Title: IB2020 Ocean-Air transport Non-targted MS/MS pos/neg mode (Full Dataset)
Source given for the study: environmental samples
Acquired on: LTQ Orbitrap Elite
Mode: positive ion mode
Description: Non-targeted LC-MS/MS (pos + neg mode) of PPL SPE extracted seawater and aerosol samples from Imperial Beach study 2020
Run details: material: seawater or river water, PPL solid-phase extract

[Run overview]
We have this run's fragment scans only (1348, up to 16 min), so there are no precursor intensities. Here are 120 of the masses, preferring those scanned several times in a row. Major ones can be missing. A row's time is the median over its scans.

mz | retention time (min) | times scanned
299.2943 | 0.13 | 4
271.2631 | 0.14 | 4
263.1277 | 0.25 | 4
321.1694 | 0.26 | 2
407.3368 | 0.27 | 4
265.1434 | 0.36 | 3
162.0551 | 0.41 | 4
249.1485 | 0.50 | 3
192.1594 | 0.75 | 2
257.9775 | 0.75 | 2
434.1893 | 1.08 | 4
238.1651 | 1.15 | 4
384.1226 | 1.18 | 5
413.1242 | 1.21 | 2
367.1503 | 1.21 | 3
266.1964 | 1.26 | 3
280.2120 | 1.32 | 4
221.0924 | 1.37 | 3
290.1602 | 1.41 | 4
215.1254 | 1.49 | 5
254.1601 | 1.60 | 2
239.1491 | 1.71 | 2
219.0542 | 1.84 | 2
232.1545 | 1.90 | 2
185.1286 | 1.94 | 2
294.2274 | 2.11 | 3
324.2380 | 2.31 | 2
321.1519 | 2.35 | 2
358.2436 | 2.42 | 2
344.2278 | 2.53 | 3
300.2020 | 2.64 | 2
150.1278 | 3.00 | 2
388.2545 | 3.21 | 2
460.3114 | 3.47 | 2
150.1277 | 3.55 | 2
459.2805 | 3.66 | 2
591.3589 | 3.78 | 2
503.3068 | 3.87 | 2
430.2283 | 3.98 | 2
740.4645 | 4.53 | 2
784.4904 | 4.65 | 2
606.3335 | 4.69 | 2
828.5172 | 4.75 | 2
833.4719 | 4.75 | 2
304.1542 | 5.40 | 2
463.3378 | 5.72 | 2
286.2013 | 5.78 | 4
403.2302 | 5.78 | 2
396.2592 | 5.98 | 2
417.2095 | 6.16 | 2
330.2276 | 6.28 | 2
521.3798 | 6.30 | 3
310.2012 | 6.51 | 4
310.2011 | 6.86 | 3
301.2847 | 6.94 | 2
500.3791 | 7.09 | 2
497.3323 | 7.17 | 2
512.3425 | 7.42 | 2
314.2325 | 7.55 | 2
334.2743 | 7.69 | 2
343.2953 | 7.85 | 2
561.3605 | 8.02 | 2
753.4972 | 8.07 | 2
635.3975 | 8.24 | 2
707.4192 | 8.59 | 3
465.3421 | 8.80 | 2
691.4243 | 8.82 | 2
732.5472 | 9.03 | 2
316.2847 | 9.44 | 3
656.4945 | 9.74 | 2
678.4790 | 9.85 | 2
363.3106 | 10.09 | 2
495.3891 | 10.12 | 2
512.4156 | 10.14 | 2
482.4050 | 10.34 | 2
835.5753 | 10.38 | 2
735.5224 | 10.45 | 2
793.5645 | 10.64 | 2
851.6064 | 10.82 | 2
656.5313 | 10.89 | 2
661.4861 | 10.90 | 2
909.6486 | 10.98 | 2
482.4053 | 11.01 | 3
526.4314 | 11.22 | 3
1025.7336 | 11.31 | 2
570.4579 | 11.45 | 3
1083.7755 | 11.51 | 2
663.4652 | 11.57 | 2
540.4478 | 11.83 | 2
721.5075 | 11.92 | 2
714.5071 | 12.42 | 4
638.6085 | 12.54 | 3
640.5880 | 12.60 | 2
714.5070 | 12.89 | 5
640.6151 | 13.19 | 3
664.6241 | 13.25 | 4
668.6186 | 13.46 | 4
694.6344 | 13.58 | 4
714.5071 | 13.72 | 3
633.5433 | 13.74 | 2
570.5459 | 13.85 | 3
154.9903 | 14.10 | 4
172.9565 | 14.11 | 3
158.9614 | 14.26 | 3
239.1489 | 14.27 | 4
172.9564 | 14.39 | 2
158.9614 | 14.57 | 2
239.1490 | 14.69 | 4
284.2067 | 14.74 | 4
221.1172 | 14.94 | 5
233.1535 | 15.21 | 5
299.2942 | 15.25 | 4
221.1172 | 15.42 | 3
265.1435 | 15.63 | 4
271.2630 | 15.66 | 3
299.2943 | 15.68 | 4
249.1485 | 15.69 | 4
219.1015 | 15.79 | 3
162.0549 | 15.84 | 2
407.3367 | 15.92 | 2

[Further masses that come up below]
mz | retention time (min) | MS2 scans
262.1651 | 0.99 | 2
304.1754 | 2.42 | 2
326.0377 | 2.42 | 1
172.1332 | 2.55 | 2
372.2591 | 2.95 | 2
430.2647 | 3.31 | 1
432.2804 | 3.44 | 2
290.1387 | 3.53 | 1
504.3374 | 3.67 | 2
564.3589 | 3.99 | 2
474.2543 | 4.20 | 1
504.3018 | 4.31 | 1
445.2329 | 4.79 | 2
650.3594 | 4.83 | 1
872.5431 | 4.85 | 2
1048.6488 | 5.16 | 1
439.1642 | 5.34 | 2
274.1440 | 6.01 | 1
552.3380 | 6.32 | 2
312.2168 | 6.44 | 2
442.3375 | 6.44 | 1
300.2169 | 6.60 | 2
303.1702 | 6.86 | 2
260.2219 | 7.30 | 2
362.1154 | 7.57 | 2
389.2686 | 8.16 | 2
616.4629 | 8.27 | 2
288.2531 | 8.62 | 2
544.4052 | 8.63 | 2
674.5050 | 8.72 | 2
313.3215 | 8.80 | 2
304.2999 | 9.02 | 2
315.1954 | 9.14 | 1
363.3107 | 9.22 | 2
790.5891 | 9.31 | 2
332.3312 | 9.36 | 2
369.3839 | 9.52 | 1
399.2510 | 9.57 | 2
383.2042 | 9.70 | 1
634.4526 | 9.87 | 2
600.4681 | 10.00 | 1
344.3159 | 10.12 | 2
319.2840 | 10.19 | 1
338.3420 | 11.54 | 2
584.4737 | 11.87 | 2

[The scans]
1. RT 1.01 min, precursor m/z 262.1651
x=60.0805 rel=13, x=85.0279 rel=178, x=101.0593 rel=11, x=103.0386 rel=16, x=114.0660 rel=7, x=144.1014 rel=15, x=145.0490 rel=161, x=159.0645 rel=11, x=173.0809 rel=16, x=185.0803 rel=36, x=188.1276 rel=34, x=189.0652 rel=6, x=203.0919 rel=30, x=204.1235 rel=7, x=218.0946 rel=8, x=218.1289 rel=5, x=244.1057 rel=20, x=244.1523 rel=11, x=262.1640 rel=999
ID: Fragments are those of a acylcarnitine. Mass fits CAR 5:0;O, C12H23NO5, as [M+H]+.
Assigned peaks: 262.1640 = C12H24NO5+ (precursor) | 188.1276 = C9H18NO3+ loss of C3H6O2 | 185.0803 = C9H13O4+ | 173.0809 = C8H13O4+ loss of C4H11NO | 159.0645 = C7H11O4+ | 145.0490 = C6H9O4+ | 144.1014 = C7H14NO2+ | 103.0386 = C4H7O3+ | 101.0593 = C5H9O2+ | 85.0279 = C4H5O2+ | 60.0805 = C3H10N+

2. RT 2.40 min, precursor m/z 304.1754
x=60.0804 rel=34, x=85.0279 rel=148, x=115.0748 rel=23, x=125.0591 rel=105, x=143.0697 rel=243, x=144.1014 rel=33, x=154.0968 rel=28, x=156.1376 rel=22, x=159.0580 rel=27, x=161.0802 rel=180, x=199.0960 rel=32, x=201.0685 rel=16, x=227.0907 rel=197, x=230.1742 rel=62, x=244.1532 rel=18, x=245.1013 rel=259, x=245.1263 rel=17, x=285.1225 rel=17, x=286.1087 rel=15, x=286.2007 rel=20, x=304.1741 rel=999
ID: acylcarnitine; CAR 7:1;O2; C14H25NO6; [M+H]+. Only the carbons, unsaturation and extra oxygens of the chain are known.
Assigned peaks: 304.1741 = C14H26NO6+ (precursor) | 245.1013 = C11H17O6+ loss of C3H9N | 244.1532 = C12H22NO4+ loss of C2H4O2 | 230.1742 = C12H24NO3+ loss of C2H2O3 | 227.0907 = C11H15O5+ | 199.0960 = C10H15O4+ | 161.0802 = C7H13O4+ | 156.1376 = C9H18NO+ | 144.1014 = C7H14NO2+ | 143.0697 = C7H11O3+ | 125.0591 = C7H9O2+ | 115.0748 = C6H11O2+ | 85.0279 = C4H5O2+ | 60.0804 = C3H10N+

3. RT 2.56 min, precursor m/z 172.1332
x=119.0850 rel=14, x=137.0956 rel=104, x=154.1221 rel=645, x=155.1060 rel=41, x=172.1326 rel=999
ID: gabapentin, C9H17NO2, [M+H]+, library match (level 2). SMILES C1CCCCC1(CN)CC(=O)O.
Assigned peaks: 172.1326 = C9H18NO2+ (precursor) | 155.1060 = C9H15O2+ loss of NH3 | 154.1221 = C9H16NO+ loss of H2O | 137.0956 = C9H13O+ loss of H2O + NH3 | 119.0850 = C9H11+ loss of 2 H2O + NH3

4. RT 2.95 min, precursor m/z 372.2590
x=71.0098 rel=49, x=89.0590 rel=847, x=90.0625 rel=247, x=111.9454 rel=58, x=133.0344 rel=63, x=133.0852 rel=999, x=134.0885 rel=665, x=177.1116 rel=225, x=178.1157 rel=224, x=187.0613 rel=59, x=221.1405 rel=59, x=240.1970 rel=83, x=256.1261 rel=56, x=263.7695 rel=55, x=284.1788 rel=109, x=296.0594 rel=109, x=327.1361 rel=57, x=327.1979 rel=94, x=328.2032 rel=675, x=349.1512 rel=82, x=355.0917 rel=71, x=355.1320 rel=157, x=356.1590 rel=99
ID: Tentatively CCOCCOCCOCCOCCOCCOCCOCCO (C16H34O8, [M+NH4]+). Some main peaks are unassigned, so the spectrum may be mixed.

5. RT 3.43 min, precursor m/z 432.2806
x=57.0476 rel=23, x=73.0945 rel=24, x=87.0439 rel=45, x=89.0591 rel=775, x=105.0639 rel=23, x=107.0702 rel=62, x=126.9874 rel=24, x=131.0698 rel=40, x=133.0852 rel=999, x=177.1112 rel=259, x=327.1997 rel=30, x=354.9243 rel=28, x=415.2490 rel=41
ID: [M+NH4]+ of C18H38O10, probably Nonaethylene glycol, OCCOCCOCCOCCOCCOCCOCCOCCOCCO. Likely class: Organooxygen compounds.
Assigned peaks: 177.1112 = C8H17O4+ (piece *CCOCCOCCOCCO) | 133.0852 = C6H13O3+ (piece *CCOCCOCCO) | 131.0698 = C6H11O3+ | 107.0702 = C4H11O3+ (piece *OCCOCCO) | 89.0591 = C4H9O2+ (piece *CCOCCO) | 87.0439 = C4H7O2+
Structure candidates for C18H38O10 [M+NH4]+, most likely first: Nonaethylene glycol, OCCOCCOCCOCCOCCOCCOCCOCCOCCO (87%) | none of these (13%)

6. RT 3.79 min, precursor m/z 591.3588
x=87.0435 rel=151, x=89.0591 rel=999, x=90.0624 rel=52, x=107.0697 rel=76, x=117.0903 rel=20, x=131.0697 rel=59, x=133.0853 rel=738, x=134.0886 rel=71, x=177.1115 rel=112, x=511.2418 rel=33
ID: HO-PEG13-OH, C26H54O14, [M+H]+, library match (level 2). SMILES OCCOCCOCCOCCOCCOCCOCCOCCOCCOCCOCCOCCOCCO.
Assigned peaks: 177.1115 = C8H17O4+ (piece *CCOCCOCCOCCO) | 133.0853 = C6H13O3+ (piece *CCOCCOCCO) | 131.0697 = C6H11O3+ | 117.0903 = C6H13O2+ | 89.0591 = C4H9O2+ (piece *CCOCCO) | 87.0435 = C4H7O2+

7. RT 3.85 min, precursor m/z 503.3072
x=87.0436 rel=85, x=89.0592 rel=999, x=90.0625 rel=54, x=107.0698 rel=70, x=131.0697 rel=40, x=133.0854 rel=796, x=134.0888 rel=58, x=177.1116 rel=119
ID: [M+H]+, C22H46O12, OCCOCCOCCOCCOCCOCCOCCOCCOCCOCCOCCO, undecaethylene glycol [level 2].
Assigned peaks: 177.1116 = C8H17O4+ (piece *CCOCCOCCOCCO) | 133.0854 = C6H13O3+ (piece *CCOCCOCCO) | 131.0697 = C6H11O3+ | 107.0698 = C4H11O3+ (piece *OCCOCCO) | 89.0592 = C4H9O2+ (piece *CCOCCO) | 87.0436 = C4H7O2+

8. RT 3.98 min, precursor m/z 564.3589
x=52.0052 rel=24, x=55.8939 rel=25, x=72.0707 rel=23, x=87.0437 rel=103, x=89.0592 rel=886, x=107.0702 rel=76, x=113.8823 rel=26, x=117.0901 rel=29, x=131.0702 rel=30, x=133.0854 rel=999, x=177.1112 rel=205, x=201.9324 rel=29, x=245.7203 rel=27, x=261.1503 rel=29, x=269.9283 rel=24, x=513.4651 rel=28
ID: Level 3: C24H50O13 | [M+NH4]+ | dodecaethylene glycol or isomer | C(COCCO)OCCOCCOCCOCCOCCOCCOCCOCCOCCOCCO.
Assigned peaks: 177.1112 = C8H17O4+ | 133.0854 = C6H13O3+ | 131.0702 = C6H11O3+ | 117.0901 = C6H13O2+ | 89.0592 = C4H9O2+ | 87.0437 = C4H7O2+

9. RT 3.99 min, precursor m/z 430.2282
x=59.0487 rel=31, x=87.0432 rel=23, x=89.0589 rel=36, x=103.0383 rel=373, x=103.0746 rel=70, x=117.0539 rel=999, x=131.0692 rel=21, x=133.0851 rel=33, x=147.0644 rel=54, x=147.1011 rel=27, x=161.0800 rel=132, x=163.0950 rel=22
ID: [M+NH4]+ of C17H32O11, probably COC(=O)COCCOCCOCCOCCOCCOCCOCC(=O)O. Likely class: Carboxylic acids and derivatives.
Assigned peaks: 161.0800 = C7H13O4+ (piece *CCOCCOCC(=O)OC) | 147.0644 = C6H11O4+ | 117.0539 = C5H9O3+ (piece *CCOCC(=O)OC) | 103.0746 = C5H11O2+ | 103.0383 = C4H7O3+
Structure candidates for C17H32O11 [M+NH4]+, most likely first: COC(=O)COCCOCCOCCOCCOCCOCCOCC(=O)O (74%) | none of these (26%)

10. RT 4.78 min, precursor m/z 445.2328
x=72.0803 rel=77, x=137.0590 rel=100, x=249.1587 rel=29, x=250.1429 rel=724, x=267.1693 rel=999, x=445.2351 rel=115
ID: Tentatively JBIR-94, COc1cc(CCC(=O)NCCCCNC(=O)CCc2ccc(O)c(OC)c2)ccc1O (C24H32N2O6, [M+H]+).
Assigned peaks: 445.2351 = C24H33N2O6+ (precursor) | 267.1693 = C14H23N2O3+ | 250.1429 = C14H20NO3+ | 137.0590 = C8H9O2+ | 72.0803 = C4H10N+
Structure candidates for C24H32N2O6 [M+H]+, most likely first: JBIR-94, COc1cc(CCC(=O)NCCCCNC(=O)CCc2ccc(O)c(OC)c2)ccc1O (68%) | none of these (32%)

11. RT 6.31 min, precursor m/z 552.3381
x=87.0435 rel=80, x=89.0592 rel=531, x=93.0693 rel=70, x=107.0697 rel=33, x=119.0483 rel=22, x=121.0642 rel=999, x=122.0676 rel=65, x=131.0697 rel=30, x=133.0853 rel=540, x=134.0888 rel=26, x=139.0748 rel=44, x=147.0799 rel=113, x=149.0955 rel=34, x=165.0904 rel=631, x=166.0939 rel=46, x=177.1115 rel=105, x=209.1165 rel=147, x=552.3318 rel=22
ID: [M+NH4]+ of C26H46O11, probably OCCOCCOCCOCCOCCOCCOCCOCCOCCOCCOc1ccccc1. Likely class: Phenol ethers.
Assigned peaks: 552.3318 = C26H50NO11+ (precursor) | 209.1165 = C12H17O3+ (piece *CCOCCOCCOc1ccccc1) | 177.1115 = C8H17O4+ (piece *CCOCCOCCOCCO) | 165.0904 = C10H13O2+ (piece *CCOCCOc1ccccc1) | 147.0799 = C10H11O+ | 139.0748 = C8H11O2+ (piece *OCCOc1ccccc1) | 133.0853 = C6H13O3+ (piece *CCOCCOCCO) | 121.0642 = C8H9O+ (piece *CCOc1ccccc1) | 93.0693 = C7H9+ | 89.0592 = C4H9O2+ (piece *CCOCCO) | 87.0435 = C4H7O2+
Structure candidates for C26H46O11 [M+NH4]+, most likely first: OCCOCCOCCOCCOCCOCCOCCOCCOCCOCCOc1ccccc1 (74%) | none of these (26%)

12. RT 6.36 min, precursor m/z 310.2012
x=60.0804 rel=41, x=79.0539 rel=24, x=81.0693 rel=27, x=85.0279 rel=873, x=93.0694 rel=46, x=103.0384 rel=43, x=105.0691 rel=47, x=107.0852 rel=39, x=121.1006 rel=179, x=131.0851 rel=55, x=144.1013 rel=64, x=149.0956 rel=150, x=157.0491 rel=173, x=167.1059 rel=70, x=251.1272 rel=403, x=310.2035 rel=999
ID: Fragments are those of a acylcarnitine. Mass fits CAR 10:3, C17H27NO4, as [M+H]+.
Assigned peaks: 310.2035 = C17H28NO4+ (precursor) | 251.1272 = C14H19O4+ loss of C3H9N | 167.1059 = C10H15O2+ | 157.0491 = C7H9O4+ | 149.0956 = C10H13O+ | 144.1013 = C7H14NO2+ | 131.0851 = C10H11+ | 121.1006 = C9H13+ | 107.0852 = C8H11+ | 105.0691 = C8H9+ | 103.0384 = C4H7O3+ | 93.0694 = C7H9+ | 85.0279 = C4H5O2+ | 60.0804 = C3H10N+

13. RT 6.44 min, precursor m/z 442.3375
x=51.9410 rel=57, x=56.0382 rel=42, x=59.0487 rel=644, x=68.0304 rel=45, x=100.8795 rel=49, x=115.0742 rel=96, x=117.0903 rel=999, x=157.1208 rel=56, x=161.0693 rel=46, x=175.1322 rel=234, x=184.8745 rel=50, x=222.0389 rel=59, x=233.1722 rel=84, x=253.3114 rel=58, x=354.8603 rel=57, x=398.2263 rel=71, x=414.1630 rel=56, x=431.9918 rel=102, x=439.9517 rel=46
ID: [M+NH4]+ of C21H44O8; probably PPG (7), CC(O)COC(C)COC(C)COC(C)COC(C)COC(C)COC(C)CO or a near isomer. Likely class: Organooxygen compounds. A better scan would help confirm this.
Assigned peaks: 175.1322 = C9H19O3+ | 157.1208 = C9H17O2+ | 117.0903 = C6H13O2+ | 115.0742 = C6H11O2+ | 59.0487 = C3H7O+
Structure candidates for C21H44O8 [M+NH4]+, most likely first: PPG (7), CC(O)COC(C)COC(C)COC(C)COC(C)COC(C)COC(C)CO (45%) | CC(O)COCC(C)OCC(C)OCC(C)OCC(C)OCC(C)OCC(C)O (5%) | none of these (50%)

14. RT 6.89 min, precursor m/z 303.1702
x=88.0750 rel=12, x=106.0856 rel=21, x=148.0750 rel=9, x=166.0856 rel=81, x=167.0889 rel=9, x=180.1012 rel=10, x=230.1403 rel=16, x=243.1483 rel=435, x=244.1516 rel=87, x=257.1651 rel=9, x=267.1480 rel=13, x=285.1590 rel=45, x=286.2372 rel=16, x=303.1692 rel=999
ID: Tentatively CCC1=C(C)C(=O)NC1=Cc1[nH]c(C)c(CCC(=O)O)c1C or a related isomer (C17H22N2O3, [M+H]+). Likely class: Tetrapyrroles and derivatives.
Assigned peaks: 303.1692 = C17H23N2O3+ (precursor) | 285.1590 = C17H21N2O2+ loss of H2O | 243.1483 = C15H19N2O+ loss of C2H4O2 | 166.0856 = C9H12NO2+ | 106.0856 = C4H12NO2+
Structure candidates for C17H22N2O3 [M+H]+, most likely first: CCC1=C(C)C(=O)NC1=Cc1[nH]c(C)c(CCC(=O)O)c1C (29%) | CCC1=C(CC)C(=Cc2[nH]cc(CCC(=O)O)c2C)NC1=O (5%) | CCC1=C(C)C(=O)NC1=Cc1cc(C)c(CCCC(=O)O)[nH]1 (4%) | none of these (62%)

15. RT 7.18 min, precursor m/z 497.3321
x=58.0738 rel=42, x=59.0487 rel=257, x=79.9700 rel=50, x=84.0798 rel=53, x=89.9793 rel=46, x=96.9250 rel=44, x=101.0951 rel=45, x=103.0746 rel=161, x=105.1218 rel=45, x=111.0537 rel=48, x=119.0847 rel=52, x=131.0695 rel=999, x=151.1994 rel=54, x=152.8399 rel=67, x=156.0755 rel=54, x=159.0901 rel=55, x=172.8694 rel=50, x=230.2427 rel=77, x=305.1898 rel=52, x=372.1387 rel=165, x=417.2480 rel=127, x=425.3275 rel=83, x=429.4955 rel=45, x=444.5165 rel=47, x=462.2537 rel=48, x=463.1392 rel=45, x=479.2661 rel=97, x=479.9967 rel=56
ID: Tentatively CCCCCCCOCCOCCOCCOCCOCCOCCOCCOCCC(=O)O (C24H48O10, [M+H]+). Another ion of the same compound would help confirm this.
Assigned peaks: 131.0695 = C6H11O3+ | 119.0847 = C9H11+ | 103.0746 = C5H11O2+ | 101.0951 = C6H13O+ | 59.0487 = C3H7O+

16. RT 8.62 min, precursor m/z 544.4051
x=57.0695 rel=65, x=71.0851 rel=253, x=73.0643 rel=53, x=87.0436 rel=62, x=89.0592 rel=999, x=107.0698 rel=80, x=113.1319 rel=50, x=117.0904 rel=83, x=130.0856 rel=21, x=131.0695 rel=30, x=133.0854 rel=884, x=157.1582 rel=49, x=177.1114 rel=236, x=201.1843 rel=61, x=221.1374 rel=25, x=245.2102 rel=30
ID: Tentatively CCCCCCCCOCCOCCOCCOCCOCCOCCOCCOCCOCCO (C26H54O10, [M+NH4]+). Likely class: Organooxygen compounds.
Assigned peaks: 201.1843 = C12H25O2+ | 177.1114 = C8H17O4+ | 157.1582 = C10H21O+ | 133.0854 = C6H13O3+ | 117.0904 = C6H13O2+ | 113.1319 = C8H17+ | 107.0698 = C4H11O3+ | 89.0592 = C4H9O2+ | 87.0436 = C4H7O2+ | 73.0643 = C4H9O+ | 71.0851 = C5H11+ | 57.0695 = C4H9+
Structure candidates for C26H54O10 [M+NH4]+, most likely first: CCCCCCCCOCCOCCOCCOCCOCCOCCOCCOCCOCCO (57%) | CCCCC(CC)COCCOCCOCCOCCOCCOCCOCCOCCOCCO (7%) | none of these (36%)

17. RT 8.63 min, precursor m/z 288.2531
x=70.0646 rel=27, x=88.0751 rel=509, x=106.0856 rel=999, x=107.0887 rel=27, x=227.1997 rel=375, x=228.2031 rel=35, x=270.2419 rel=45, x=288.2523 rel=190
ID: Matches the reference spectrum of Lauryl diethanolamide. Formula C16H33NO3, ion [M+H]+, structure CCCCCCCCCCCC(=O)N(CCO)CCO. The spectrum does not place double bonds or branches.
Assigned peaks: 288.2523 = C16H34NO3+ (precursor) | 270.2419 = C16H32NO2+ loss of H2O | 227.1997 = C14H27O2+ loss of C2H7NO | 106.0856 = C4H12NO2+ | 88.0751 = C4H10NO+ | 70.0646 = C4H8N+

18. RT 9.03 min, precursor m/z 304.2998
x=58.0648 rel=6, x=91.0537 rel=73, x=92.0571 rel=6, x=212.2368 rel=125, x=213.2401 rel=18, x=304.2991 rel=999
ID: Benzododecinium, CCCCCCCCCCCC[N+](C)(C)Cc1ccccc1 or a close isomer (C21H38N, [M]+). Likely class: Benzene and substituted derivatives.
Assigned peaks: 304.2991 = C21H38N+ (precursor) | 212.2368 = C14H30N+ loss of C7H8 | 91.0537 = C7H7+ | 58.0648 = C3H8N+

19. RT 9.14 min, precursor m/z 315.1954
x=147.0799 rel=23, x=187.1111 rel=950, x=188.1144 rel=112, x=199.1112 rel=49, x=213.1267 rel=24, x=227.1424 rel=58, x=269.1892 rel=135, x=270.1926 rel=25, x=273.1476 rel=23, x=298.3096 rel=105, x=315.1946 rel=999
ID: [M+H]+ of 1,4a-dimethyl-9-oxo-7-propan-2-yl-3,4,10,10a-tetrahydro-2H-phenanthrene-1-carboxylic acid (C20H26O3); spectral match. CC(C)c1ccc2c(c1)C(=O)CC1C(C)(C(=O)O)CCCC21C. Compound class: Lipids and lipid-like molecules / Prenol lipids.
Assigned peaks: 315.1946 = C20H27O3+ (precursor) | 273.1476 = C17H21O3+ loss of C3H6 | 269.1892 = C19H25O+ loss of CH2O2 | 227.1424 = C16H19O+ loss of C4H8O2 | 213.1267 = C15H17O+ | 199.1112 = C14H15O+ | 187.1111 = C13H15O+ | 147.0799 = C10H11O+

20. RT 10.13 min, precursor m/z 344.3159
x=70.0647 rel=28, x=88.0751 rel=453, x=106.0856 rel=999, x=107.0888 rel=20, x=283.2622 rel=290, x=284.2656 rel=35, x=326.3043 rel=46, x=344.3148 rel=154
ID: [M+H]+ of C20H41NO3; probably N,N-bis(2-hydroxyethyl)hexadecanamide, CCCCCCCCCCCCCCCC(=O)N(CCO)CCO or a near isomer. Likely class: Fatty Acyls.
Assigned peaks: 344.3148 = C20H42NO3+ (precursor) | 326.3043 = C20H40NO2+ loss of H2O | 283.2622 = C18H35O2+ loss of C2H7NO | 106.0856 = C4H12NO2+ | 88.0751 = C4H10NO+

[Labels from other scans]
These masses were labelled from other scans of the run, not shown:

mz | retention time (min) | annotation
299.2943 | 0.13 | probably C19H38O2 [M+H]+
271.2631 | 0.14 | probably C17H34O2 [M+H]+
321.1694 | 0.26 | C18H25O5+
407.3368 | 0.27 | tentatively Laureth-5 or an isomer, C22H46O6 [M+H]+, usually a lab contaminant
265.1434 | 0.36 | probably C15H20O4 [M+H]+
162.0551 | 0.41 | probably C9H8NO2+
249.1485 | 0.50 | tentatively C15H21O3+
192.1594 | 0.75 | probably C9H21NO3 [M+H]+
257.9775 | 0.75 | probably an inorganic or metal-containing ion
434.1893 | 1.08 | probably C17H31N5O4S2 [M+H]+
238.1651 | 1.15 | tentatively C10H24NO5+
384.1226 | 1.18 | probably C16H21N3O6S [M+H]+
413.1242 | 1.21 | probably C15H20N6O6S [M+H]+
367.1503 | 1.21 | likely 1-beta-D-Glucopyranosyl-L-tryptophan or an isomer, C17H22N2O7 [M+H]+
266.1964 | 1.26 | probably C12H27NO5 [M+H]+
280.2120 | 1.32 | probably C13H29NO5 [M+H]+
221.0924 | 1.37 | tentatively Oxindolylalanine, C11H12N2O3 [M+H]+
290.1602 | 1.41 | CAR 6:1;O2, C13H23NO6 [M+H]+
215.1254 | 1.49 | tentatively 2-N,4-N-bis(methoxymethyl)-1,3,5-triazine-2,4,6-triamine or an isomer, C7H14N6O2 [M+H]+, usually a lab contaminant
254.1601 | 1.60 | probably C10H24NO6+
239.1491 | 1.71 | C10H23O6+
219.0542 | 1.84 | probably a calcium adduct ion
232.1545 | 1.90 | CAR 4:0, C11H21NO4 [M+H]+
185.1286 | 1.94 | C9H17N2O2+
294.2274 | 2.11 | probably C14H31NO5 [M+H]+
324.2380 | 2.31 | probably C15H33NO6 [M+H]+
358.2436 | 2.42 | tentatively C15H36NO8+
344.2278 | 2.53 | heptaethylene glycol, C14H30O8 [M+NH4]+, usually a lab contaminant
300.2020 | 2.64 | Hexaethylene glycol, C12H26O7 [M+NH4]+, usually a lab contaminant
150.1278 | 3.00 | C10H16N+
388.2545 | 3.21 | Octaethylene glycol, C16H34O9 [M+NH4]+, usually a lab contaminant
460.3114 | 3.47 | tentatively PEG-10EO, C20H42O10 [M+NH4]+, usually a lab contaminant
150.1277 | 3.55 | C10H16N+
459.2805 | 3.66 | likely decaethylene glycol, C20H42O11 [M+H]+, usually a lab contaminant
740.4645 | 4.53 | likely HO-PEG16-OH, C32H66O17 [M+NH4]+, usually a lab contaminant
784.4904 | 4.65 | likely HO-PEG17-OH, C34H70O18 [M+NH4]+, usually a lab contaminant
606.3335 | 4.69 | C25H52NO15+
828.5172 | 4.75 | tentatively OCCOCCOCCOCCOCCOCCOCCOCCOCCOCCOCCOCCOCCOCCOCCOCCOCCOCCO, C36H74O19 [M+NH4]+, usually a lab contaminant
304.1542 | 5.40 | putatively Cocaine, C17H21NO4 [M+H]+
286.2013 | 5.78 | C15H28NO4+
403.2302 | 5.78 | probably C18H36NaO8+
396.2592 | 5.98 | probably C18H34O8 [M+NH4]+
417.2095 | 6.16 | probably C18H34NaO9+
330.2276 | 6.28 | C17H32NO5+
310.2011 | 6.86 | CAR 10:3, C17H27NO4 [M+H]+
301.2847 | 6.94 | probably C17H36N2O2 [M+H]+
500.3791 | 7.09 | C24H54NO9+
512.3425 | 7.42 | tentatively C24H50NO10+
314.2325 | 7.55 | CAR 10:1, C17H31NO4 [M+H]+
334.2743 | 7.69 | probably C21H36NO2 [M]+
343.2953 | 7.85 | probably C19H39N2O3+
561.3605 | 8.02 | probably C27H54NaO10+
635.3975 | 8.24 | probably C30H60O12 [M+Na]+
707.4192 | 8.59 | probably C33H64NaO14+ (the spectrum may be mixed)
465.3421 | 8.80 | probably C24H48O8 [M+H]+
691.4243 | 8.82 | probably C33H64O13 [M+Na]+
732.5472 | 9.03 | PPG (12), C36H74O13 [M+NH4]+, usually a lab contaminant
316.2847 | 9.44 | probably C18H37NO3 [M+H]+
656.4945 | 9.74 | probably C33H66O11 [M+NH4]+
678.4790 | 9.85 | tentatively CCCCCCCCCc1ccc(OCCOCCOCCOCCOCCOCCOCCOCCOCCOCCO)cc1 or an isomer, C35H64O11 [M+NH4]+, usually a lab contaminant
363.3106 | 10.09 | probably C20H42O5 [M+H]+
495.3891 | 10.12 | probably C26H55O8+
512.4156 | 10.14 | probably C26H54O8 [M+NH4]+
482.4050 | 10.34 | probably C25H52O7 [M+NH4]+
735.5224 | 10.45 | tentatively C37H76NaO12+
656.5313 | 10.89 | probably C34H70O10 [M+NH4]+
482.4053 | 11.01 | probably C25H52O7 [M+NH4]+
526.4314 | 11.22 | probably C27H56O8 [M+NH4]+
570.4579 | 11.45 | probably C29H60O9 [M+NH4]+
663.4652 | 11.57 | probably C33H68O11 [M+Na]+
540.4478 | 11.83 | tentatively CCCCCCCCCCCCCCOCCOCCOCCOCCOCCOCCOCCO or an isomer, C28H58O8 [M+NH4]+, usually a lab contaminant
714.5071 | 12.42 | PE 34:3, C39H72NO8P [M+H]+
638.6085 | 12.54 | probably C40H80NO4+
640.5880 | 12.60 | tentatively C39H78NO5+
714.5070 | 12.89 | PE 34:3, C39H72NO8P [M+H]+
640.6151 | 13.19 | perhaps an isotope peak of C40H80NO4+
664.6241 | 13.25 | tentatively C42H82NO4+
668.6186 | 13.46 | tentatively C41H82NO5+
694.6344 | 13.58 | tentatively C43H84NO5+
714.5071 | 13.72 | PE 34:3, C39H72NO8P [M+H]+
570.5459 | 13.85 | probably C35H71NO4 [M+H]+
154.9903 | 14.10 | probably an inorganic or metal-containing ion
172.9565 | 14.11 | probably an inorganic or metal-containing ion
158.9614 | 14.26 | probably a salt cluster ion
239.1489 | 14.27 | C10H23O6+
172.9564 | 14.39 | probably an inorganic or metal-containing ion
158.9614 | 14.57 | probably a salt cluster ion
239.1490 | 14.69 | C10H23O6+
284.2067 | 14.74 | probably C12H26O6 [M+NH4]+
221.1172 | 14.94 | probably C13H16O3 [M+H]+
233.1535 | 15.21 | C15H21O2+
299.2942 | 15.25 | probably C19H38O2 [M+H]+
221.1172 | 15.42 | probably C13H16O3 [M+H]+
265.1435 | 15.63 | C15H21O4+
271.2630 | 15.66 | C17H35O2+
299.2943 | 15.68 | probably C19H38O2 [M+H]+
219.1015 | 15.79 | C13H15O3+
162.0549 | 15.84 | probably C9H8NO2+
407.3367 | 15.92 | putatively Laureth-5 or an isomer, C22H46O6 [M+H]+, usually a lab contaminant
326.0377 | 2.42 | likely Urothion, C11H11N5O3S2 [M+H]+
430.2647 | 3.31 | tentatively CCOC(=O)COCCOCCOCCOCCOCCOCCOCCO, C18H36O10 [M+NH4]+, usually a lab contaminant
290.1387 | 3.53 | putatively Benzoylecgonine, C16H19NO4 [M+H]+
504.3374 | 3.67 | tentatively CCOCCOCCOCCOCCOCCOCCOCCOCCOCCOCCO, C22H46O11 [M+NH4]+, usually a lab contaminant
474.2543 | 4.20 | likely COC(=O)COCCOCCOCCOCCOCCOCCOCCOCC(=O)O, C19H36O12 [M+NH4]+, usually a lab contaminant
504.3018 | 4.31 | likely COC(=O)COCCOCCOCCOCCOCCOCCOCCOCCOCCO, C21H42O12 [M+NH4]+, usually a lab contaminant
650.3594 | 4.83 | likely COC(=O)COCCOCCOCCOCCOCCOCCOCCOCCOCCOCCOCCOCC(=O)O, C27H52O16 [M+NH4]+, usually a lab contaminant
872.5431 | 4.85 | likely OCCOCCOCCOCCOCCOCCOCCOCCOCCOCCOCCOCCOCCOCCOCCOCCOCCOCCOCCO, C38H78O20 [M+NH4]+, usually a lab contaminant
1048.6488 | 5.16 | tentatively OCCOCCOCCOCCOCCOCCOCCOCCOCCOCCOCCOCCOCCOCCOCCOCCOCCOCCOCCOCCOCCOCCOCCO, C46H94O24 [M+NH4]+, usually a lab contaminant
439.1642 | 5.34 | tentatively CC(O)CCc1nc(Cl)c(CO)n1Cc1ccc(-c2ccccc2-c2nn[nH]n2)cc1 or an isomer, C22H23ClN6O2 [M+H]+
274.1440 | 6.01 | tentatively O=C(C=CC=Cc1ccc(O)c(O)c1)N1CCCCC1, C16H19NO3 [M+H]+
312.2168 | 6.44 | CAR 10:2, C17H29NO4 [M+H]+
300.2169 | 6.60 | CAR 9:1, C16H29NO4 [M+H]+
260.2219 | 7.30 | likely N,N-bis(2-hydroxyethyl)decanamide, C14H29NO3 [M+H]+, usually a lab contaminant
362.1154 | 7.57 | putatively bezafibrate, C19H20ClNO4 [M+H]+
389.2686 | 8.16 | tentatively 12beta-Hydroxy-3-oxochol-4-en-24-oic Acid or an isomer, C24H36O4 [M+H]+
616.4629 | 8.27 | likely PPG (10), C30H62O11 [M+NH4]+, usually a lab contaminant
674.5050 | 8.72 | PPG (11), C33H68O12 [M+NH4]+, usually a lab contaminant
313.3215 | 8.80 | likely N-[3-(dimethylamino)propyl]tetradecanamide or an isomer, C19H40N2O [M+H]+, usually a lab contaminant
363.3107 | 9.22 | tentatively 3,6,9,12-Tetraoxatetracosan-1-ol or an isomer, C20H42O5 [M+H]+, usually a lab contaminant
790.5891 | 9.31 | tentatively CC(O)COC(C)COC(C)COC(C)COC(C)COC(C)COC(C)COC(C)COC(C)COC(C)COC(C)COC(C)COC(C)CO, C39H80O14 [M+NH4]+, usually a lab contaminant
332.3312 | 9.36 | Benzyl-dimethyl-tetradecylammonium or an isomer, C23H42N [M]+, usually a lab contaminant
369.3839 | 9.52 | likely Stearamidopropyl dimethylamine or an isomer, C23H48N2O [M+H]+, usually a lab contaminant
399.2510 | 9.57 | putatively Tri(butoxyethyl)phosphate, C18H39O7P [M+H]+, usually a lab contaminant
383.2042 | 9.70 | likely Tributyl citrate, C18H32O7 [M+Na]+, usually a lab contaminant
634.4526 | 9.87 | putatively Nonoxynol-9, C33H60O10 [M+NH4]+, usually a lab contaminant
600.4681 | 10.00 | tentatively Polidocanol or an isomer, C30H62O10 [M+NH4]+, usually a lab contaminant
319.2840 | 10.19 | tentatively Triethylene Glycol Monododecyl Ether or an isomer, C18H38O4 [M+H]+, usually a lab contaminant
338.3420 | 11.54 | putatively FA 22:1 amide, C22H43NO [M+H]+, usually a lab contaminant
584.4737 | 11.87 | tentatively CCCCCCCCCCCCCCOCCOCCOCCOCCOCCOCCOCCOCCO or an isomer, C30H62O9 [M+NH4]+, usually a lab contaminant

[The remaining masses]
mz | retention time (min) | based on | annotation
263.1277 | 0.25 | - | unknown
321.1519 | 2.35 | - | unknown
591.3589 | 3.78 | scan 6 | putatively HO-PEG13-OH, C26H54O14 [M+H]+, usually a lab contaminant
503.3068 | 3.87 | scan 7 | putatively undecaethylene glycol, C22H46O12 [M+H]+, usually a lab contaminant
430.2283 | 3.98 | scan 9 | likely COC(=O)COCCOCCOCCOCCOCCOCCOCC(=O)O, C17H32O11 [M+NH4]+, usually a lab contaminant
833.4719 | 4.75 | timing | probably [M+Na]+ of the molecule that gives 828.5172 (C36H74O19), usually a lab contaminant
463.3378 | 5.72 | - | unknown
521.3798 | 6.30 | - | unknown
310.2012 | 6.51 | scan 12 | CAR 10:3, C17H27NO4 [M+H]+
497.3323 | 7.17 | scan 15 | tentatively CCCCCCCOCCOCCOCCOCCOCCOCCOCCOCCC(=O)O, C24H48O10 [M+H]+, usually a lab contaminant
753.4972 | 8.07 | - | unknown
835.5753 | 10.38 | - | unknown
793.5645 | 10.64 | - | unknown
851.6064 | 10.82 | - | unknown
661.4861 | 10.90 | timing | probably [M+Na]+ of the molecule that gives 656.5313 (C34H70O10)
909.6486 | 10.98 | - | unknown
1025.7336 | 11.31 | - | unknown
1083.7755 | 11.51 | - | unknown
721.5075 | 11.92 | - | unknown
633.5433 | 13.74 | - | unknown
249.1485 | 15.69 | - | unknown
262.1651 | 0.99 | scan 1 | CAR 5:0;O, C12H23NO5 [M+H]+
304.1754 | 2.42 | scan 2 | CAR 7:1;O2, C14H25NO6 [M+H]+
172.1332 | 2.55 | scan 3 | putatively gabapentin, C9H17NO2 [M+H]+
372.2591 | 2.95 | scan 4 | tentatively CCOCCOCCOCCOCCOCCOCCOCCO, C16H34O8 [M+NH4]+ (the spectrum may be mixed), usually a lab contaminant
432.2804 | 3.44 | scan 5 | likely Nonaethylene glycol, C18H38O10 [M+NH4]+, usually a lab contaminant
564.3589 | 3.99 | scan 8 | tentatively dodecaethylene glycol or an isomer, C24H50O13 [M+NH4]+, usually a lab contaminant
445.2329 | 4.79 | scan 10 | tentatively JBIR-94, C24H32N2O6 [M+H]+
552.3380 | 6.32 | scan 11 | likely OCCOCCOCCOCCOCCOCCOCCOCCOCCOCCOc1ccccc1, C26H46O11 [M+NH4]+, usually a lab contaminant
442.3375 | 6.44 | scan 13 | likely PPG (7) or an isomer, C21H44O8 [M+NH4]+, usually a lab contaminant
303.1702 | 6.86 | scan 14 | tentatively CCC1=C(C)C(=O)NC1=Cc1[nH]c(C)c(CCC(=O)O)c1C or an isomer, C17H22N2O3 [M+H]+
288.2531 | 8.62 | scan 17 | putatively Lauryl diethanolamide or an isomer, C16H33NO3 [M+H]+, usually a lab contaminant
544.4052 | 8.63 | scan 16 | tentatively CCCCCCCCOCCOCCOCCOCCOCCOCCOCCOCCOCCO, C26H54O10 [M+NH4]+, usually a lab contaminant
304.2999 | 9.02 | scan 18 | Benzododecinium or an isomer, C21H38N [M]+, usually a lab contaminant
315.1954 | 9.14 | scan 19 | putatively 1,4a-dimethyl-9-oxo-7-propan-2-yl-3,4,10,10a-tetrahydro-2H-phenanthrene-1-carboxylic acid, C20H26O3 [M+H]+
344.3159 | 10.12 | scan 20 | likely N,N-bis(2-hydroxyethyl)hexadecanamide or an isomer, C20H41NO3 [M+H]+, usually a lab contaminant

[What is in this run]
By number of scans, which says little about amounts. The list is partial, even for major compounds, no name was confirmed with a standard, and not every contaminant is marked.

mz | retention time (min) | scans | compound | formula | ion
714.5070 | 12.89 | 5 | PE 34:3 | C39H72NO8P | [M+H]+
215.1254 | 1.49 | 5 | tentatively 2-N,4-N-bis(methoxymethyl)-1,3,5-triazine-2,4,6-triamine or an isomer, usually a lab contaminant | C7H14N6O2 | [M+H]+
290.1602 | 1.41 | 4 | CAR 6:1;O2 | C13H23NO6 | [M+H]+
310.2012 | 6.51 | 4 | CAR 10:3 | C17H27NO4 | [M+H]+
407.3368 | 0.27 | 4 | tentatively Laureth-5 or an isomer, usually a lab contaminant | C22H46O6 | [M+H]+
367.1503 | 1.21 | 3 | likely 1-beta-D-Glucopyranosyl-L-tryptophan or an isomer | C17H22N2O7 | [M+H]+
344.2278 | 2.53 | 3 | heptaethylene glycol, usually a lab contaminant | C14H30O8 | [M+NH4]+
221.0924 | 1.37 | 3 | tentatively Oxindolylalanine | C11H12N2O3 | [M+H]+
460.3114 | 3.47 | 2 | tentatively PEG-10EO, usually a lab contaminant | C20H42O10 | [M+NH4]+
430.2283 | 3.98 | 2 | likely COC(=O)COCCOCCOCCOCCOCCOCCOCC(=O)O, usually a lab contaminant | C17H32O11 | [M+NH4]+
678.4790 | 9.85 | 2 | tentatively CCCCCCCCCc1ccc(OCCOCCOCCOCCOCCOCCOCCOCCOCCOCCO)cc1 or an isomer, usually a lab contaminant | C35H64O11 | [M+NH4]+
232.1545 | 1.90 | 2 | CAR 4:0 | C11H21NO4 | [M+H]+
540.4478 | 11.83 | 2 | tentatively CCCCCCCCCCCCCCOCCOCCOCCOCCOCCOCCOCCO or an isomer, usually a lab contaminant | C28H58O8 | [M+NH4]+
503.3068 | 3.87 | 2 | putatively undecaethylene glycol, usually a lab contaminant | C22H46O12 | [M+H]+
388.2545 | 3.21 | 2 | Octaethylene glycol, usually a lab contaminant | C16H34O9 | [M+NH4]+
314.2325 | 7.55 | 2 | CAR 10:1 | C17H31NO4 | [M+H]+
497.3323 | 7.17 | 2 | tentatively CCCCCCCOCCOCCOCCOCCOCCOCCOCCOCCC(=O)O, usually a lab contaminant | C24H48O10 | [M+H]+
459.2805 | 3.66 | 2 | likely decaethylene glycol, usually a lab contaminant | C20H42O11 | [M+H]+
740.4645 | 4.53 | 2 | likely HO-PEG16-OH, usually a lab contaminant | C32H66O17 | [M+NH4]+
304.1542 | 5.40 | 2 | putatively Cocaine | C17H21NO4 | [M+H]+
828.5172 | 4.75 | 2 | tentatively OCCOCCOCCOCCOCCOCCOCCOCCOCCOCCOCCOCCOCCOCCOCCOCCOCCOCCO, usually a lab contaminant | C36H74O19 | [M+NH4]+
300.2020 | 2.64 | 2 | Hexaethylene glycol, usually a lab contaminant | C12H26O7 | [M+NH4]+
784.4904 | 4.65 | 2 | likely HO-PEG17-OH, usually a lab contaminant | C34H70O18 | [M+NH4]+
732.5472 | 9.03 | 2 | PPG (12), usually a lab contaminant | C36H74O13 | [M+NH4]+
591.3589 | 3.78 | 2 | putatively HO-PEG13-OH, usually a lab contaminant | C26H54O14 | [M+H]+
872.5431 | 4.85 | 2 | likely OCCOCCOCCOCCOCCOCCOCCOCCOCCOCCOCCOCCOCCOCCOCCOCCOCCOCCOCCO, usually a lab contaminant | C38H78O20 | [M+NH4]+
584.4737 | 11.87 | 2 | tentatively CCCCCCCCCCCCCCOCCOCCOCCOCCOCCOCCOCCOCCO or an isomer, usually a lab contaminant | C30H62O9 | [M+NH4]+
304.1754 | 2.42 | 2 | CAR 7:1;O2 | C14H25NO6 | [M+H]+
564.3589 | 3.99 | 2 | tentatively dodecaethylene glycol or an isomer, usually a lab contaminant | C24H50O13 | [M+NH4]+
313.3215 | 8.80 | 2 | likely N-[3-(dimethylamino)propyl]tetradecanamide or an isomer, usually a lab contaminant | C19H40N2O | [M+H]+
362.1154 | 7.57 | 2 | putatively bezafibrate | C19H20ClNO4 | [M+H]+
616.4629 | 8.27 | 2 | likely PPG (10), usually a lab contaminant | C30H62O11 | [M+NH4]+
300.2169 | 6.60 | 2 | CAR 9:1 | C16H29NO4 | [M+H]+
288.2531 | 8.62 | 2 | putatively Lauryl diethanolamide or an isomer, usually a lab contaminant | C16H33NO3 | [M+H]+
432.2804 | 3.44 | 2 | likely Nonaethylene glycol, usually a lab contaminant | C18H38O10 | [M+NH4]+
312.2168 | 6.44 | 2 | CAR 10:2 | C17H29NO4 | [M+H]+
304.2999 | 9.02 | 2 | Benzododecinium or an isomer, usually a lab contaminant | C21H38N | [M]+
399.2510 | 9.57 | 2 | putatively Tri(butoxyethyl)phosphate, usually a lab contaminant | C18H39O7P | [M+H]+
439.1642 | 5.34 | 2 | tentatively CC(O)CCc1nc(Cl)c(CO)n1Cc1ccc(-c2ccccc2-c2nn[nH]n2)cc1 or an isomer | C22H23ClN6O2 | [M+H]+
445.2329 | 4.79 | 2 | tentatively JBIR-94 | C24H32N2O6 | [M+H]+
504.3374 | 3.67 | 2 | tentatively CCOCCOCCOCCOCCOCCOCCOCCOCCOCCOCCO, usually a lab contaminant | C22H46O11 | [M+NH4]+
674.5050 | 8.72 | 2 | PPG (11), usually a lab contaminant | C33H68O12 | [M+NH4]+
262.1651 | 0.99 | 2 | CAR 5:0;O | C12H23NO5 | [M+H]+
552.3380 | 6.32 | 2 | likely OCCOCCOCCOCCOCCOCCOCCOCCOCCOCCOc1ccccc1, usually a lab contaminant | C26H46O11 | [M+NH4]+
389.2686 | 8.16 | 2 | tentatively 12beta-Hydroxy-3-oxochol-4-en-24-oic Acid or an isomer | C24H36O4 | [M+H]+
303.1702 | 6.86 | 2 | tentatively CCC1=C(C)C(=O)NC1=Cc1[nH]c(C)c(CCC(=O)O)c1C or an isomer | C17H22N2O3 | [M+H]+
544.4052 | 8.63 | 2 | tentatively CCCCCCCCOCCOCCOCCOCCOCCOCCOCCOCCOCCO, usually a lab contaminant | C26H54O10 | [M+NH4]+
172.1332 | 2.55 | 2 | putatively gabapentin | C9H17NO2 | [M+H]+
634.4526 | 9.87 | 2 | putatively Nonoxynol-9, usually a lab contaminant | C33H60O10 | [M+NH4]+
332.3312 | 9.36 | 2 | Benzyl-dimethyl-tetradecylammonium or an isomer, usually a lab contaminant | C23H42N | [M]+
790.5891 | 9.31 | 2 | tentatively CC(O)COC(C)COC(C)COC(C)COC(C)COC(C)COC(C)COC(C)COC(C)COC(C)COC(C)COC(C)COC(C)CO, usually a lab contaminant | C39H80O14 | [M+NH4]+
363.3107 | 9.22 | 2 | tentatively 3,6,9,12-Tetraoxatetracosan-1-ol or an isomer, usually a lab contaminant | C20H42O5 | [M+H]+
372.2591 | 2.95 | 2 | tentatively CCOCCOCCOCCOCCOCCOCCOCCO (the spectrum may be mixed), usually a lab contaminant | C16H34O8 | [M+NH4]+
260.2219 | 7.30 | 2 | likely N,N-bis(2-hydroxyethyl)decanamide, usually a lab contaminant | C14H29NO3 | [M+H]+
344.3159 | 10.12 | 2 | likely N,N-bis(2-hydroxyethyl)hexadecanamide or an isomer, usually a lab contaminant | C20H41NO3 | [M+H]+
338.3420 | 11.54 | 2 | putatively FA 22:1 amide, usually a lab contaminant | C22H43NO | [M+H]+
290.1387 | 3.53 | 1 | putatively Benzoylecgonine | C16H19NO4 | [M+H]+
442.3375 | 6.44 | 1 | likely PPG (7) or an isomer, usually a lab contaminant | C21H44O8 | [M+NH4]+
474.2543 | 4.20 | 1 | likely COC(=O)COCCOCCOCCOCCOCCOCCOCCOCC(=O)O, usually a lab contaminant | C19H36O12 | [M+NH4]+
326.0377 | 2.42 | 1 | likely Urothion | C11H11N5O3S2 | [M+H]+
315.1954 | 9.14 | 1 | putatively 1,4a-dimethyl-9-oxo-7-propan-2-yl-3,4,10,10a-tetrahydro-2H-phenanthrene-1-carboxylic acid | C20H26O3 | [M+H]+
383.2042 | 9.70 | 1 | likely Tributyl citrate, usually a lab contaminant | C18H32O7 | [M+Na]+
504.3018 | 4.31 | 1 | likely COC(=O)COCCOCCOCCOCCOCCOCCOCCOCCOCCO, usually a lab contaminant | C21H42O12 | [M+NH4]+
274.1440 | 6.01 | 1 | tentatively O=C(C=CC=Cc1ccc(O)c(O)c1)N1CCCCC1 | C16H19NO3 | [M+H]+
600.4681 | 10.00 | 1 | tentatively Polidocanol or an isomer, usually a lab contaminant | C30H62O10 | [M+NH4]+
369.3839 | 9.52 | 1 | likely Stearamidopropyl dimethylamine or an isomer, usually a lab contaminant | C23H48N2O | [M+H]+
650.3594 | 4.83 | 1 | likely COC(=O)COCCOCCOCCOCCOCCOCCOCCOCCOCCOCCOCCOCC(=O)O, usually a lab contaminant | C27H52O16 | [M+NH4]+
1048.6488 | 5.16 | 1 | tentatively OCCOCCOCCOCCOCCOCCOCCOCCOCCOCCOCCOCCOCCOCCOCCOCCOCCOCCOCCOCCOCCOCCOCCO, usually a lab contaminant | C46H94O24 | [M+NH4]+
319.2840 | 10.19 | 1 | tentatively Triethylene Glycol Monododecyl Ether or an isomer, usually a lab contaminant | C18H38O4 | [M+H]+
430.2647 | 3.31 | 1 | tentatively CCOC(=O)COCCOCCOCCOCCOCCOCCOCCO, usually a lab contaminant | C18H36O10 | [M+NH4]+